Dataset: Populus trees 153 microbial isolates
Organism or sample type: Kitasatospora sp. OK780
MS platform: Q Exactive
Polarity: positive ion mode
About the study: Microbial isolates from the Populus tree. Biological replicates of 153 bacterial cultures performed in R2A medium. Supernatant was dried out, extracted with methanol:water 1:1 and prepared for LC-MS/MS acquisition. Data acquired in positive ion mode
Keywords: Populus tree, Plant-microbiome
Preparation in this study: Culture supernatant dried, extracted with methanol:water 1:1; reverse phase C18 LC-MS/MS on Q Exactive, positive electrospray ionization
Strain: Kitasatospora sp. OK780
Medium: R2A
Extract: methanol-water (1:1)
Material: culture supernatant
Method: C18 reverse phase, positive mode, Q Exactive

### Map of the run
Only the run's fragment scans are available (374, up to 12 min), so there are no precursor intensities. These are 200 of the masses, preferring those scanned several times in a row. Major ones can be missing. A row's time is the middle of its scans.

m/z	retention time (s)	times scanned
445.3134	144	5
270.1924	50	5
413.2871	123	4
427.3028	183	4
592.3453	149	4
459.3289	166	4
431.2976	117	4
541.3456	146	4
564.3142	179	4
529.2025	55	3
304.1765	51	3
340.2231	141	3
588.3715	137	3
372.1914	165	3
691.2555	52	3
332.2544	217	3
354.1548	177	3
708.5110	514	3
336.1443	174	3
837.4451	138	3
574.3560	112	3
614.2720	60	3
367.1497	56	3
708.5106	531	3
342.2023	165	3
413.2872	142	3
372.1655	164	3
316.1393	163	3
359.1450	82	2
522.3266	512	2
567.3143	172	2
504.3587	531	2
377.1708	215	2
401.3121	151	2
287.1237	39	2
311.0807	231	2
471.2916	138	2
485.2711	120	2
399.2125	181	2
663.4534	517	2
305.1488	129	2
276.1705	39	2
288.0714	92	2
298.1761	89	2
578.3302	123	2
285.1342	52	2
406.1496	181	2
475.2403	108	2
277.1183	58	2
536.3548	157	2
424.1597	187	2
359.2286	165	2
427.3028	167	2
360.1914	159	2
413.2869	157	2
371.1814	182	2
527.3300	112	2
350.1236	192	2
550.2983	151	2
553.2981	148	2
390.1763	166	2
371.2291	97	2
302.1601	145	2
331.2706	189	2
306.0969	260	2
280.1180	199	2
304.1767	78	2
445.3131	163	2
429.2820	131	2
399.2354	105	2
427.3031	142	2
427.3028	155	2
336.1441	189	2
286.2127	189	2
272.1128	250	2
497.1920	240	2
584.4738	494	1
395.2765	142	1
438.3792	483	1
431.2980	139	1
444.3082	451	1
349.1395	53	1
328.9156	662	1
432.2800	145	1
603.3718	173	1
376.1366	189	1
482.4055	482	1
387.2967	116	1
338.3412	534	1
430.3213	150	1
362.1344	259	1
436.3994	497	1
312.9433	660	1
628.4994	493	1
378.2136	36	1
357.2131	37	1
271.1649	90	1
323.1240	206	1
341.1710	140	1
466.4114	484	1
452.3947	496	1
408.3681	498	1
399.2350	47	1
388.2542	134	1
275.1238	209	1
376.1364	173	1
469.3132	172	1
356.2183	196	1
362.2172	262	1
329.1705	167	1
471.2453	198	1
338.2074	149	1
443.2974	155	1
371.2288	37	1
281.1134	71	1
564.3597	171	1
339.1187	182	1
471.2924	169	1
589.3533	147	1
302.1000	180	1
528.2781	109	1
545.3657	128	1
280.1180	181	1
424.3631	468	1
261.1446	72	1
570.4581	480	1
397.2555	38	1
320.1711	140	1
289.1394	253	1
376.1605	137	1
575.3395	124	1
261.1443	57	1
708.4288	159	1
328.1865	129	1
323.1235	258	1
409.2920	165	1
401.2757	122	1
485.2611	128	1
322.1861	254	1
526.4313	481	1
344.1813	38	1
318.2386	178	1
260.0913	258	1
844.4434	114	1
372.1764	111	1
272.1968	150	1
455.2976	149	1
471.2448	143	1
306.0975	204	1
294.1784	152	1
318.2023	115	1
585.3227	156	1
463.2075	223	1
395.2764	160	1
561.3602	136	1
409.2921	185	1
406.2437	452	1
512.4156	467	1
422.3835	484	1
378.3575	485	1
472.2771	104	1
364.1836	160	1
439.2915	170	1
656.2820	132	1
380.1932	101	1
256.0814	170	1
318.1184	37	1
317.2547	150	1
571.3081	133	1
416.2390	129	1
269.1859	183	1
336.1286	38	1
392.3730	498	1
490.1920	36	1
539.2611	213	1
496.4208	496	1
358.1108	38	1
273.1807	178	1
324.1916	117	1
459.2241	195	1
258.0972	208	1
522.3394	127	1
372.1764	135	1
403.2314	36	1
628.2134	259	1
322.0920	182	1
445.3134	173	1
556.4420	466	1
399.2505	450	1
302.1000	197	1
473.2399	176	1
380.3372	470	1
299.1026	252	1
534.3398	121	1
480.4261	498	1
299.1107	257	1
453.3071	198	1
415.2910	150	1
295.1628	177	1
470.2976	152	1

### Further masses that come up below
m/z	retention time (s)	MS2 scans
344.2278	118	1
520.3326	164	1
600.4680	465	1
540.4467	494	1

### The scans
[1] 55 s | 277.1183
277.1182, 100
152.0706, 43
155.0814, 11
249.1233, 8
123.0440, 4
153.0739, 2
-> [M+H]+ of C14H16N2O4; probably JS-3, O=C1NC(Cc2ccc(O)c(O)c2)C(=O)N2CCCC12 or a near isomer. Confidence 0.74. Likely class: Carboxylic acids and derivatives.
Assigned peaks:
- 277.1182 = C14H17N2O4+ (precursor)
- 249.1233 = C13H17N2O3+ loss of CO
- 155.0814 = C7H11N2O2+
- 152.0706 = C8H10NO2+
- 123.0440 = C7H7O2+

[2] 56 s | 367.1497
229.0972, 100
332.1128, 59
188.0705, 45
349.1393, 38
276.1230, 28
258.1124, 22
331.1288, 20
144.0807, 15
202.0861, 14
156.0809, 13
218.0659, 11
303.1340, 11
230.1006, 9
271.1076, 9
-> [M+H]+ of C17H22N2O7; probably 1-beta-D-Glucopyranosyl-L-tryptophan, NC(Cc1cn(C2OC(CO)C(O)C(O)C2O)c2ccccc12)C(=O)O or a near isomer. Confidence 0.84.
Assigned peaks:
- 349.1393 = C17H21N2O6+ loss of H2O
- 332.1128 = C17H18NO6+ loss of H2O + NH3
- 331.1288 = C17H19N2O5+ loss of 2 H2O
- 303.1340 = C16H19N2O4+ loss of CH2O2 + H2O
- 276.1230 = C15H18NO4+ loss of C2H5NO3
- 271.1076 = C15H15N2O3+
- 258.1124 = C15H16NO3+
- 229.0972 = C13H13N2O2+
- 218.0659 = C8H12NO6+
- 202.0861 = C12H12NO2+
- 188.0705 = C11H10NO2+
- 156.0809 = C11H10N+
- 144.0807 = C10H10N+

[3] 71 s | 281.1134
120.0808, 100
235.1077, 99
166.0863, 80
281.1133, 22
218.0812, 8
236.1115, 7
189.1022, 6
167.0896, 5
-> Tentative: Asp-Phe (C13H16N2O5, [M+H]+), NC(CC(=O)O)C(=O)NC(Cc1ccccc1)C(=O)O, or a close isomer. Class: Carboxylic acids and derivatives.
Assigned peaks:
- 281.1133 = C13H17N2O5+ (precursor)
- 235.1077 = C12H15N2O3+ loss of CH2O2
- 166.0863 = C9H12NO2+
- 120.0808 = C8H10N+

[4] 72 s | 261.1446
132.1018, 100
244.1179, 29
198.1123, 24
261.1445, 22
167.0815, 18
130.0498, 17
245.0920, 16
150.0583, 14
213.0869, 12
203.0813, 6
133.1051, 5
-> [M+H]+ of C11H20N2O5; probably gamma-Glutamylleucine, CC(C)CC(NC(=O)CCC(N)C(=O)O)C(=O)O or a near isomer. Confidence 0.73. Likely class: Carboxylic acids and derivatives.
Chance of each structure for C11H20N2O5 [M+H]+:
- gamma-Glutamylleucine, CC(C)CC(NC(=O)CCC(N)C(=O)O)C(=O)O, p=0.28
- gamma-Glu-Ile, CCC(C)C(NC(=O)CCC(N)C(=O)O)C(=O)O, p=0.09
- something else, p=0.63
Assigned peaks:
- 261.1445 = C11H21N2O5+ (precursor)
- 244.1179 = C11H18NO5+ loss of NH3
- 213.0869 = C9H13N2O4+
- 198.1123 = C10H16NO3+ loss of CH5NO2
- 167.0815 = C8H11N2O2+
- 132.1018 = C6H14NO2+
- 130.0498 = C5H8NO3+

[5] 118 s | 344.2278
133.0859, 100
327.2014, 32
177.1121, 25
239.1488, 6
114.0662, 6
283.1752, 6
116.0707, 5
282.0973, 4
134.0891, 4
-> [M+NH4]+ of C14H30O8, probably heptaethylene glycol, OCCOCCOCCOCCOCCOCCOCCO. Confidence 0.80. Likely class: Organooxygen compounds.
Chance of each structure for C14H30O8 [M+NH4]+:
- heptaethylene glycol, OCCOCCOCCOCCOCCOCCOCCO, p=0.80
- something else, p=0.20
Assigned peaks:
- 327.2014 = C14H31O8+ loss of NH3
- 283.1752 = C12H27O7+ (piece *OCCOCCOCCOCCOCCOCCO)
- 239.1488 = C10H23O6+ (piece *OCCOCCOCCOCCOCCO)
- 177.1121 = C8H17O4+ (piece *CCOCCOCCOCCO)
- 133.0859 = C6H13O3+ (piece *CCOCCOCCO)

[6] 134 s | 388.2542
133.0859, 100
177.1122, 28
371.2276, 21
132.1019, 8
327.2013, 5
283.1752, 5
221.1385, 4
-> Octaethylene glycol, OCCOCCOCCOCCOCCOCCOCCOCCO; C16H34O9, [M+NH4]+. No standard was run. Confidence 0.90. Likely class: Organooxygen compounds.
Chance of each structure for C16H34O9 [M+NH4]+:
- Octaethylene glycol, OCCOCCOCCOCCOCCOCCOCCOCCO, p=0.90
- something else, p=0.10
Assigned peaks:
- 371.2276 = C16H35O9+ loss of NH3
- 327.2013 = C14H31O8+ (piece *OCCOCCOCCOCCOCCOCCOCCO)
- 283.1752 = C12H27O7+ (piece *OCCOCCOCCOCCOCCOCCO)
- 177.1122 = C8H17O4+ (piece *CCOCCOCCOCCO)
- 133.0859 = C6H13O3+ (piece *CCOCCOCCO)

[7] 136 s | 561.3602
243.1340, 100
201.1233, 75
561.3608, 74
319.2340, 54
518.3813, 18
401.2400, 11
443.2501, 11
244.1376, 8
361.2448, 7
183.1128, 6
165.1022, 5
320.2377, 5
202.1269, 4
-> [M+H]+, C25H48N6O8, CC(=O)N(O)CCCCCNC(=O)CCC(=O)N(O)CCCCCNC(=O)CCC(=O)N(O)CCCCCN, deferoxamine [level 2]. (Carboxylic acids and derivatives).
Assigned peaks:
- 561.3608 = C25H49N6O8+ (precursor)
- 443.2501 = C20H35N4O7+
- 401.2400 = C18H33N4O6+
- 361.2448 = C16H33N4O5+
- 319.2340 = C14H31N4O4+ (piece *N(O)CCCCCNC(=O)CCC(=O)N(O)CCCCCN)
- 243.1340 = C11H19N2O4+ (piece *C(=O)CCC(=O)NCCCCCN(O)C(C)=O)
- 201.1233 = C9H17N2O3+
- 183.1128 = C9H15N2O2+
- 165.1022 = C9H13N2O+

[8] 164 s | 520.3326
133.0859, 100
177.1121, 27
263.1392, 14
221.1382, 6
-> [M+NH4]+ of C22H46O12, probably undecaethylene glycol, OCCOCCOCCOCCOCCOCCOCCOCCOCCOCCOCCO. Confidence 0.72. Likely class: Organooxygen compounds.
Chance of each structure for C22H46O12 [M+NH4]+:
- undecaethylene glycol, OCCOCCOCCOCCOCCOCCOCCOCCOCCOCCOCCO, p=0.72
- something else, p=0.28
Assigned peaks:
- 221.1382 = C10H21O5+ (piece *CCOCCOCCOCCOCCO)
- 177.1121 = C8H17O4+ (piece *CCOCCOCCOCCO)
- 133.0859 = C6H13O3+ (piece *CCOCCOCCO)

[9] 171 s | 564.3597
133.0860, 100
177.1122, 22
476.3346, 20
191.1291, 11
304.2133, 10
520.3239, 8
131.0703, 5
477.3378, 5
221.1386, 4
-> [M+NH4]+ of C24H50O13, probably dodecaethylene glycol, OCCOCCOCCOCCOCCOCCOCCOCCOCCOCCOCCOCCO. Confidence 0.87. Likely class: Organooxygen compounds.
Chance of each structure for C24H50O13 [M+NH4]+:
- dodecaethylene glycol, OCCOCCOCCOCCOCCOCCOCCOCCOCCOCCOCCOCCO, p=0.87
- something else, p=0.13
Assigned peaks:
- 304.2133 = C15H30NO5+
- 221.1386 = C10H21O5+ (piece *CCOCCOCCOCCOCCO)
- 177.1122 = C8H17O4+ (piece *CCOCCOCCOCCO)
- 133.0860 = C6H13O3+ (piece *CCOCCOCCO)
- 131.0703 = C6H11O3+

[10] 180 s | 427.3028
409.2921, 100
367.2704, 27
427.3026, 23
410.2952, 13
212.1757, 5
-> Tentative: leupeptin (C20H38N6O4, [M+H]+), CC(=O)NC(CC(C)C)C(=O)NC(CC(C)C)C(=O)NC(C=O)CCCN=C(N)N, or a close isomer. Compound class: Organic acids and derivatives / Carboxylic acids and derivatives.
Assigned peaks:
- 427.3026 = C20H39N6O4+ (precursor)
- 409.2921 = C20H37N6O3+ loss of H2O
- 367.2704 = C19H35N4O3+ loss of CH4N2O
- 212.1757 = C11H22N3O+

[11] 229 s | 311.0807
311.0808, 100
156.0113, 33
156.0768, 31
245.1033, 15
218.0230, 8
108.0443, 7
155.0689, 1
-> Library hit: Sulfadimethoxine; C12H14N4O4S; [M+H]+; COc1cc(NS(=O)(=O)c2ccc(N)cc2)nc(OC)n1. (Benzenoids / Benzene and substituted derivatives).
Assigned peaks:
- 311.0808 = C12H15N4O4S+ (precursor)
- 245.1033 = C12H13N4O2+ loss of H2O2S
- 218.0230 = C6H8N3O4S+ (piece *S(=O)(=O)Nc1cc(OC)nc(OC)n1)
- 156.0768 = C6H10N3O2+ (piece *Nc1cc(OC)nc(OC)n1)
- 156.0113 = C6H6NO2S+ (piece *S(=O)(=O)c1ccc(N)cc1)
- 108.0443 = C6H6NO+

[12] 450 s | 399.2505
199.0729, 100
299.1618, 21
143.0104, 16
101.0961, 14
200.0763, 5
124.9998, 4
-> Neutral formula C18H39O7P ([M+H]+); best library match Tri(butoxyethyl)phosphate, SMILES CCCCOCCOP(=O)(OCCOCCCC)OCCOCCCC. Belongs to Organic acids and derivatives / Organic phosphoric acids and derivatives.
Assigned peaks:
- 299.1618 = C12H28O6P+ (piece *OP(=O)(OCCOCCCC)OCCOCCCC)
- 199.0729 = C6H16O5P+
- 143.0104 = C2H8O5P+
- 124.9998 = C2H6O4P+

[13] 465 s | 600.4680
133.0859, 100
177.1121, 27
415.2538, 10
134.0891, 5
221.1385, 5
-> [M+NH4]+ of C30H62O10; probably Polidocanol, CCCCCCCCCCCCOCCOCCOCCOCCOCCOCCOCCOCCOCCO or a near isomer. Confidence 0.76. Likely class: Organooxygen compounds.
Assigned peaks:
- 415.2538 = C18H39O10+
- 221.1385 = C10H21O5+
- 177.1121 = C8H17O4+
- 133.0859 = C6H13O3+

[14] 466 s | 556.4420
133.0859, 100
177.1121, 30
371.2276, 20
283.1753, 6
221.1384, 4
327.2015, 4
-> Tentatively Octaethylene glycol monododecyl ether, CCCCCCCCCCCCOCCOCCOCCOCCOCCOCCOCCOCCO or a related isomer (C28H58O9, [M+NH4]+). Confidence 0.68. Likely class: Organooxygen compounds.
Assigned peaks:
- 371.2276 = C16H35O9+
- 327.2015 = C14H31O8+
- 283.1753 = C12H27O7+
- 221.1384 = C10H21O5+
- 177.1121 = C8H17O4+
- 133.0859 = C6H13O3+

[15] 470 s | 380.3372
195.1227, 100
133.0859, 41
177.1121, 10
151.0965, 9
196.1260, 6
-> Tentatively 3,6,9,12-Tetraoxatetracosan-1-ol, CCCCCCCCCCCCOCCOCCOCCOCCO or a related isomer (C20H42O5, [M+NH4]+). Confidence 0.56. Likely class: Organooxygen compounds.
Assigned peaks:
- 195.1227 = C8H19O5+
- 151.0965 = C6H15O4+

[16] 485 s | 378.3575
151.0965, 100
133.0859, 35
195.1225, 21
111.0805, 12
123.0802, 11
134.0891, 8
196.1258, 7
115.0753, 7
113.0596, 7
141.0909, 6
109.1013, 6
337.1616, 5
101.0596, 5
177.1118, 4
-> Tentatively 2-[2-(2-pentadecoxyethoxy)ethoxy]ethanol, CCCCCCCCCCCCCCCOCCOCCOCCO or a related isomer (C21H44O4, [M+NH4]+). Confidence 0.53.
Assigned peaks:
- 151.0965 = C6H15O4+
- 141.0909 = C8H13O2+
- 123.0802 = C8H11O+
- 115.0753 = C6H11O2+
- 113.0596 = C6H9O2+
- 111.0805 = C7H11O+
- 109.1013 = C8H13+
- 101.0596 = C5H9O2+

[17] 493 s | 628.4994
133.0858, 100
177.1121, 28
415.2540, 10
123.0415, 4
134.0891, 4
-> Tentatively CCCCCCCCCCCCCCOCCOCCOCCOCCOCCOCCOCCOCCOCCO or a related isomer (C32H66O10, [M+NH4]+). Confidence 0.52. Likely class: Organooxygen compounds.
Assigned peaks:
- 415.2540 = C18H39O10+
- 177.1121 = C8H17O4+
- 133.0858 = C6H13O3+

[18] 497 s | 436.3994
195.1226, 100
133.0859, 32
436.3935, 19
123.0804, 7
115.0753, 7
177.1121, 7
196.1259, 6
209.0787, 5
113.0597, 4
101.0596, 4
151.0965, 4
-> Tentatively 2-[2-[2-(2-hexadecoxyethoxy)ethoxy]ethoxy]ethanol, CCCCCCCCCCCCCCCCOCCOCCOCCOCCO or a related isomer (C24H50O5, [M+NH4]+). Confidence 0.68. Likely class: Organooxygen compounds.
Assigned peaks:
- 195.1226 = C8H19O5+
- 151.0965 = C6H15O4+
- 123.0804 = C8H11O+
- 115.0753 = C6H11O2+
- 113.0597 = C6H9O2+
- 101.0596 = C5H9O2+

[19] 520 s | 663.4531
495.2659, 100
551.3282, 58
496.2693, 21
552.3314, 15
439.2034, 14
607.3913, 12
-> [M+H]+ of C42H63O4P, probably Tris(2,4-di-tert-butylphenyl)phosphate, CC(C)(C)c1ccc(OP(=O)(Oc2ccc(C(C)(C)C)cc2C(C)(C)C)Oc2ccc(C(C)(C)C)cc2C(C)(C)C)c(C(C)(C)C)c1. Confidence 0.84. Likely class: Organic phosphoric acids and derivatives.
Chance of each structure for C42H63O4P [M+H]+:
- Tris(2,4-di-tert-butylphenyl)phosphate, CC(C)(C)c1ccc(OP(=O)(Oc2ccc(C(C)(C)C)cc2C(C)(C)C)Oc2ccc(C(C)(C)C)cc2C(C)(C)C)c(C(C)(C)C)c1, p=0.84
- something else, p=0.16
Assigned peaks:
- 607.3913 = C38H56O4P+ loss of C4H8
- 551.3282 = C34H48O4P+
- 495.2659 = C30H40O4P+
- 439.2034 = C26H32O4P+

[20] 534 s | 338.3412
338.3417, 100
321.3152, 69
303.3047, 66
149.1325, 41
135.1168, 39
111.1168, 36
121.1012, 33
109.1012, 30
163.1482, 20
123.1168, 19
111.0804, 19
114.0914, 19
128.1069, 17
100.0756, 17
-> [M+H]+ of FA 22:1 amide, C22H43NO; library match, given at the level the spectrum supports. Compound class: fatty acid amide.
Assigned peaks:
- 338.3417 = C22H44NO+ (precursor)
- 321.3152 = C22H41O+ loss of NH3
- 303.3047 = C22H39+ loss of H2O + NH3
- 163.1482 = C12H19+
- 149.1325 = C11H17+
- 135.1168 = C10H15+
- 128.1069 = C7H14NO+
- 123.1168 = C9H15+
- 121.1012 = C9H13+
- 114.0914 = C6H12NO+
- 111.1168 = C8H15+
- 109.1012 = C8H13+

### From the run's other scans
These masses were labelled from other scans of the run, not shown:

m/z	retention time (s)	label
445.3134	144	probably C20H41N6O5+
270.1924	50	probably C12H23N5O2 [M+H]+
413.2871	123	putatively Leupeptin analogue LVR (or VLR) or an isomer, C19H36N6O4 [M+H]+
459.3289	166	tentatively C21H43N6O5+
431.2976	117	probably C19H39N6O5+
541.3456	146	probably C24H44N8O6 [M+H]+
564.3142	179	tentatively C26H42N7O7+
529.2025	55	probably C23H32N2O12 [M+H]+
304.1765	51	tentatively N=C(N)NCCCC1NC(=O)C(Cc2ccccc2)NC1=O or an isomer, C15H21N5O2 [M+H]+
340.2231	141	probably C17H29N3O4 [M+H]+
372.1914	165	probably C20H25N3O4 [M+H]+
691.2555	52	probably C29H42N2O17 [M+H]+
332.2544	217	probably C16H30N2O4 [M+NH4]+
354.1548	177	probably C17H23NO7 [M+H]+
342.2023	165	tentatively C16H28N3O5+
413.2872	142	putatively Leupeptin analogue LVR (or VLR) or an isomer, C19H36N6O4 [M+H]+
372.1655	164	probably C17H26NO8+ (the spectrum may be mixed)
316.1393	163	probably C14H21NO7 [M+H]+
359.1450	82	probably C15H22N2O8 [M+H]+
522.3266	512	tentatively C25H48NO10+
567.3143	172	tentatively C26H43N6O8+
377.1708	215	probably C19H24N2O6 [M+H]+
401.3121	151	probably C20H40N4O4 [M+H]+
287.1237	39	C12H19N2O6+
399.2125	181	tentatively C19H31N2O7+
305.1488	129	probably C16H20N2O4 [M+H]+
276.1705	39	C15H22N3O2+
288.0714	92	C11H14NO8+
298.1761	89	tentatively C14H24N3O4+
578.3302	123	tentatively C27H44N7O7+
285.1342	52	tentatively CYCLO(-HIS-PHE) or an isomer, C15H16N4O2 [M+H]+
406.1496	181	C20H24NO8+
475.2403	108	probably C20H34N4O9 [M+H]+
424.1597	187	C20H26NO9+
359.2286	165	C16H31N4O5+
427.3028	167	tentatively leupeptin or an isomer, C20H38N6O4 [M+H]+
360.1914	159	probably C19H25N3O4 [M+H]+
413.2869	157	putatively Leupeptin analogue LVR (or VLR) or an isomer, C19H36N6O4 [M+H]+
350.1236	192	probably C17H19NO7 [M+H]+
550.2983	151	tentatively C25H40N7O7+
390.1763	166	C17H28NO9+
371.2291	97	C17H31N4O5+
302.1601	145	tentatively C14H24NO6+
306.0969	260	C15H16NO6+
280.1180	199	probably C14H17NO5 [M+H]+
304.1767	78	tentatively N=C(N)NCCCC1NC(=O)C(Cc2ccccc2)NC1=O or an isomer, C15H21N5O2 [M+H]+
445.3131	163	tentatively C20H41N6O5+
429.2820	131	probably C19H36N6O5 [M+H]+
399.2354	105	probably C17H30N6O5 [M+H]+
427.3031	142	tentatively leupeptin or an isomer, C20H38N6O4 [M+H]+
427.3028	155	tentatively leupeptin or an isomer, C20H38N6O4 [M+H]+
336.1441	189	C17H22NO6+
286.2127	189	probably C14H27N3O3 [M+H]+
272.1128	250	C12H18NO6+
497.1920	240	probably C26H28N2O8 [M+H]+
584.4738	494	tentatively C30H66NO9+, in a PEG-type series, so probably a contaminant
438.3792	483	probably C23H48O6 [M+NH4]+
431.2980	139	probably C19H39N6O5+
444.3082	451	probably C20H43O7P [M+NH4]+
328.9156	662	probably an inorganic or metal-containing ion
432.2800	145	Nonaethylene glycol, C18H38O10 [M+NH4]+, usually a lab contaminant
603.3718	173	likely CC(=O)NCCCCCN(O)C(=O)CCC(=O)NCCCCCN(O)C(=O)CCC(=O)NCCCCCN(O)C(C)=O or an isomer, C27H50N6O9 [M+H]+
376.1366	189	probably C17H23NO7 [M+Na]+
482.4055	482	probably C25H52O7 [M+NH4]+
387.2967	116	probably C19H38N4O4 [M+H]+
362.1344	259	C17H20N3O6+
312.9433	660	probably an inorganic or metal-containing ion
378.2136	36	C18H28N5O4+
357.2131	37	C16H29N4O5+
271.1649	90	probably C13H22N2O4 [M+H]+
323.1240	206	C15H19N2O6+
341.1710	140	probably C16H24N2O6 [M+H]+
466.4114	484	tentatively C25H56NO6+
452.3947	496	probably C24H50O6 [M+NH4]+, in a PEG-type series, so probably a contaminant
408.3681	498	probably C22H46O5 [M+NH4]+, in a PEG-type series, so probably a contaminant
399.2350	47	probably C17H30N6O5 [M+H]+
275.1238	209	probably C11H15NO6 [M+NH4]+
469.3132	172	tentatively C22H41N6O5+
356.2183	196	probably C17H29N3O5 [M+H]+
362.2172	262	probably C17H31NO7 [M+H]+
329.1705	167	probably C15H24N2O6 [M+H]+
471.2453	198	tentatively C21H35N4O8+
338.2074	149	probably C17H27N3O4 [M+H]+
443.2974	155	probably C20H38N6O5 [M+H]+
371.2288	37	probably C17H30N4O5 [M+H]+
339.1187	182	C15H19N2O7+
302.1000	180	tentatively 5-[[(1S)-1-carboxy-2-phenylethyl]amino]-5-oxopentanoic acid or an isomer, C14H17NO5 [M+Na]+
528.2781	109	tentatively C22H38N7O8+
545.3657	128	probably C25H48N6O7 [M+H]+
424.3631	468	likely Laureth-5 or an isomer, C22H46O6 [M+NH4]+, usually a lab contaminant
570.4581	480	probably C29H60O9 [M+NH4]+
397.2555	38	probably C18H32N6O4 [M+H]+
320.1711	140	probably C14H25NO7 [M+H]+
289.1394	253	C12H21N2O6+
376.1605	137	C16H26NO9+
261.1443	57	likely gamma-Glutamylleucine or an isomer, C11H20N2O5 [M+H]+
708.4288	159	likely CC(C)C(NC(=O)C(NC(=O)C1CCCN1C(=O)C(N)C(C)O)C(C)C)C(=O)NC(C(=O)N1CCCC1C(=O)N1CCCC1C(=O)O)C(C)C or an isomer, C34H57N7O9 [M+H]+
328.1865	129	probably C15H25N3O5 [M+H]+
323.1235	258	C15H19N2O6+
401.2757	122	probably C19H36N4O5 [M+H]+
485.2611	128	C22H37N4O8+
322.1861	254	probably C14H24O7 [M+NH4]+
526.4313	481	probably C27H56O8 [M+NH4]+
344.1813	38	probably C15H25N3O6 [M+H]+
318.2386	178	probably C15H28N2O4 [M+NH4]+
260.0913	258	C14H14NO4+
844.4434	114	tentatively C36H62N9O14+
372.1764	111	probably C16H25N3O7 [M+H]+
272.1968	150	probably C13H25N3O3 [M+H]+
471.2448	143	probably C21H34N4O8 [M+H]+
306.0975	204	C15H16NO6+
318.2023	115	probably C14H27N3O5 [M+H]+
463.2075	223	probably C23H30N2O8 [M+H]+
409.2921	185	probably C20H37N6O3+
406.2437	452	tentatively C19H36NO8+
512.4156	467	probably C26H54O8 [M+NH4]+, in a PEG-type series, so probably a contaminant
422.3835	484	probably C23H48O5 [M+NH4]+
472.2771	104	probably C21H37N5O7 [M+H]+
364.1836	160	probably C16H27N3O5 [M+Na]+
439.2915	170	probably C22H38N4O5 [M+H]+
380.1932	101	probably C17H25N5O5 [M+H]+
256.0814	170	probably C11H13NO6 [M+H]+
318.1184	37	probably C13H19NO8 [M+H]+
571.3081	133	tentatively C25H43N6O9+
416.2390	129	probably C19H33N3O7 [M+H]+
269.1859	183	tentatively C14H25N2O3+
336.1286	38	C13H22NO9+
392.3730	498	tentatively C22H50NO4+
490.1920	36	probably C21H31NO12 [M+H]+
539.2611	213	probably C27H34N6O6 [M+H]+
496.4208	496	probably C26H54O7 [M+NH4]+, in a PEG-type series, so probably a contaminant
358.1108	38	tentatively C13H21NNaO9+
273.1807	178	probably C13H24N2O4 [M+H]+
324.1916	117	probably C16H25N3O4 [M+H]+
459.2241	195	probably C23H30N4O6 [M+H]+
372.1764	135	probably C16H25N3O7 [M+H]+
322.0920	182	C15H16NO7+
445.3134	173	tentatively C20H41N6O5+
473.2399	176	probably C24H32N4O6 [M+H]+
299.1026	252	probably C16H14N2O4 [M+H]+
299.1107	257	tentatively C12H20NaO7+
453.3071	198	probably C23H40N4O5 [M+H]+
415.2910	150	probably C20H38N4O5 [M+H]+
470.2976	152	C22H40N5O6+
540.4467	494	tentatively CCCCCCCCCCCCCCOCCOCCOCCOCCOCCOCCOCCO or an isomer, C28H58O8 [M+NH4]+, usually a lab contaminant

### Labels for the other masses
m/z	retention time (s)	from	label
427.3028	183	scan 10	tentatively leupeptin or an isomer, C20H38N6O4 [M+H]+
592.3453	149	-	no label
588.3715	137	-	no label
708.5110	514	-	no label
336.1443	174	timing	probably [M+H-H2O]+ of the molecule that gives 354.1548 (C17H23NO7)
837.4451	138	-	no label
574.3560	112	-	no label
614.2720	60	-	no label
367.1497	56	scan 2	likely 1-beta-D-Glucopyranosyl-L-tryptophan or an isomer, C17H22N2O7 [M+H]+
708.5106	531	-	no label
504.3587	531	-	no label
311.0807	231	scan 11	putatively Sulfadimethoxine, C12H14N4O4S [M+H]+, often an added standard
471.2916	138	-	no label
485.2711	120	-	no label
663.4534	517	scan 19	likely Tris(2,4-di-tert-butylphenyl)phosphate, C42H63O4P [M+H]+, usually a lab contaminant
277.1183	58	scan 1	likely JS-3 or an isomer, C14H16N2O4 [M+H]+
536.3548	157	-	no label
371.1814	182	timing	probably [M+NH4]+ of the molecule that gives 354.1548 (C17H23NO7)
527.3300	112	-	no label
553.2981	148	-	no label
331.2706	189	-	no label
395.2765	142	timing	probably [M+H-H2O]+ of the molecule that gives 413.2872 (putatively Leupeptin analogue LVR (or VLR) or an isomer)
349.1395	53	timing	probably [M+H-H2O]+ of the molecule that gives 367.1497 (likely 1-beta-D-Glucopyranosyl-L-tryptophan or an isomer)
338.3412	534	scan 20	putatively FA 22:1 amide, C22H43NO [M+H]+, usually a lab contaminant
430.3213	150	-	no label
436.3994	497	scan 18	tentatively 2-[2-[2-(2-hexadecoxyethoxy)ethoxy]ethoxy]ethanol or an isomer, C24H50O5 [M+NH4]+, usually a lab contaminant
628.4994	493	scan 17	tentatively CCCCCCCCCCCCCCOCCOCCOCCOCCOCCOCCOCCOCCOCCO or an isomer, C32H66O10 [M+NH4]+, usually a lab contaminant
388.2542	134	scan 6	Octaethylene glycol, C16H34O9 [M+NH4]+, usually a lab contaminant
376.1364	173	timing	probably [M+Na]+ of the molecule that gives 354.1548 (C17H23NO7)
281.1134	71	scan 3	tentatively Asp-Phe or an isomer, C13H16N2O5 [M+H]+
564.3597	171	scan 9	likely dodecaethylene glycol, C24H50O13 [M+NH4]+, usually a lab contaminant
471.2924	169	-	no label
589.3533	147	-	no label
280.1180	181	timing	probably [M+H]+ of the molecule that gives 302.1000 (C14H17NO5)
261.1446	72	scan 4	likely gamma-Glutamylleucine or an isomer, C11H20N2O5 [M+H]+
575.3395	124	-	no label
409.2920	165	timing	probably [M+H-H2O]+ of the molecule that gives 427.3028 (tentatively leupeptin or an isomer)
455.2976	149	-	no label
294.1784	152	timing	probably [M+Na]+ of the molecule that gives 272.1968 (C13H25N3O3)
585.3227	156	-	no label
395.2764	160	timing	probably [M+H-H2O]+ of the molecule that gives 413.2869 (putatively Leupeptin analogue LVR (or VLR) or an isomer)
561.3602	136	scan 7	putatively deferoxamine, C25H48N6O8 [M+H]+
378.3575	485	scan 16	tentatively 2-[2-(2-pentadecoxyethoxy)ethoxy]ethanol or an isomer, C21H44O4 [M+NH4]+, usually a lab contaminant
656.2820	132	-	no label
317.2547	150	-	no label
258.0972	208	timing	probably [M+H]+ of the molecule that gives 275.1238 (C11H15NO6)
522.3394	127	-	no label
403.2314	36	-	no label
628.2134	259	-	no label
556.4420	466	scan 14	tentatively Octaethylene glycol monododecyl ether or an isomer, C28H58O9 [M+NH4]+, usually a lab contaminant
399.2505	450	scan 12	putatively Tri(butoxyethyl)phosphate, C18H39O7P [M+H]+, usually a lab contaminant
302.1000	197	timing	probably [M+Na]+ of the molecule that gives 280.1180 (C14H17NO5)
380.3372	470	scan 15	tentatively 3,6,9,12-Tetraoxatetracosan-1-ol or an isomer, C20H42O5 [M+NH4]+, usually a lab contaminant
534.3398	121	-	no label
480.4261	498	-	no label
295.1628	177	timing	probably [M+Na]+ of the molecule that gives 273.1807 (C13H24N2O4)
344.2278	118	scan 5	likely heptaethylene glycol, C14H30O8 [M+NH4]+, usually a lab contaminant
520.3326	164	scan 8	likely undecaethylene glycol, C22H46O12 [M+NH4]+, usually a lab contaminant
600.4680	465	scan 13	likely Polidocanol or an isomer, C30H62O10 [M+NH4]+, usually a lab contaminant

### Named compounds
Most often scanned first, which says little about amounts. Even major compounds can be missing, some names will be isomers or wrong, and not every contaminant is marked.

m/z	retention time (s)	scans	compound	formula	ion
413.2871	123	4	putatively Leupeptin analogue LVR (or VLR) or an isomer	C19H36N6O4	[M+H]+
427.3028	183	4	tentatively leupeptin or an isomer	C20H38N6O4	[M+H]+
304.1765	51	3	tentatively N=C(N)NCCCC1NC(=O)C(Cc2ccccc2)NC1=O or an isomer	C15H21N5O2	[M+H]+
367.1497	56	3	likely 1-beta-D-Glucopyranosyl-L-tryptophan or an isomer	C17H22N2O7	[M+H]+
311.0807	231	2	putatively Sulfadimethoxine, often an added standard	C12H14N4O4S	[M+H]+
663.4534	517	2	likely Tris(2,4-di-tert-butylphenyl)phosphate, usually a lab contaminant	C42H63O4P	[M+H]+
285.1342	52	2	tentatively CYCLO(-HIS-PHE) or an isomer	C15H16N4O2	[M+H]+
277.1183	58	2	likely JS-3 or an isomer	C14H16N2O4	[M+H]+
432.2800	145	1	Nonaethylene glycol, usually a lab contaminant	C18H38O10	[M+NH4]+
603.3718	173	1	likely CC(=O)NCCCCCN(O)C(=O)CCC(=O)NCCCCCN(O)C(=O)CCC(=O)NCCCCCN(O)C(C)=O or an isomer	C27H50N6O9	[M+H]+
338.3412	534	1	putatively FA 22:1 amide, usually a lab contaminant	C22H43NO	[M+H]+
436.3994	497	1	tentatively 2-[2-[2-(2-hexadecoxyethoxy)ethoxy]ethoxy]ethanol or an isomer, usually a lab contaminant	C24H50O5	[M+NH4]+
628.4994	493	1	tentatively CCCCCCCCCCCCCCOCCOCCOCCOCCOCCOCCOCCOCCOCCO or an isomer, usually a lab contaminant	C32H66O10	[M+NH4]+
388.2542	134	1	Octaethylene glycol, usually a lab contaminant	C16H34O9	[M+NH4]+
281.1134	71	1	tentatively Asp-Phe or an isomer	C13H16N2O5	[M+H]+
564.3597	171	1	likely dodecaethylene glycol, usually a lab contaminant	C24H50O13	[M+NH4]+
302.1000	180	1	tentatively 5-[[(1S)-1-carboxy-2-phenylethyl]amino]-5-oxopentanoic acid or an isomer	C14H17NO5	[M+Na]+
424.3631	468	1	likely Laureth-5 or an isomer, usually a lab contaminant	C22H46O6	[M+NH4]+
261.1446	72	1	likely gamma-Glutamylleucine or an isomer	C11H20N2O5	[M+H]+
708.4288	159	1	likely CC(C)C(NC(=O)C(NC(=O)C1CCCN1C(=O)C(N)C(C)O)C(C)C)C(=O)NC(C(=O)N1CCCC1C(=O)N1CCCC1C(=O)O)C(C)C or an isomer	C34H57N7O9	[M+H]+
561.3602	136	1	putatively deferoxamine	C25H48N6O8	[M+H]+
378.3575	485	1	tentatively 2-[2-(2-pentadecoxyethoxy)ethoxy]ethanol or an isomer, usually a lab contaminant	C21H44O4	[M+NH4]+
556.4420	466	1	tentatively Octaethylene glycol monododecyl ether or an isomer, usually a lab contaminant	C28H58O9	[M+NH4]+
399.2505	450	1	putatively Tri(butoxyethyl)phosphate, usually a lab contaminant	C18H39O7P	[M+H]+
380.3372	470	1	tentatively 3,6,9,12-Tetraoxatetracosan-1-ol or an isomer, usually a lab contaminant	C20H42O5	[M+NH4]+
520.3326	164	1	likely undecaethylene glycol, usually a lab contaminant	C22H46O12	[M+NH4]+
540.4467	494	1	tentatively CCCCCCCCCCCCCCOCCOCCOCCOCCOCCOCCOCCO or an isomer, usually a lab contaminant	C28H58O8	[M+NH4]+
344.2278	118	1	likely heptaethylene glycol, usually a lab contaminant	C14H30O8	[M+NH4]+
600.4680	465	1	likely Polidocanol or an isomer, usually a lab contaminant	C30H62O10	[M+NH4]+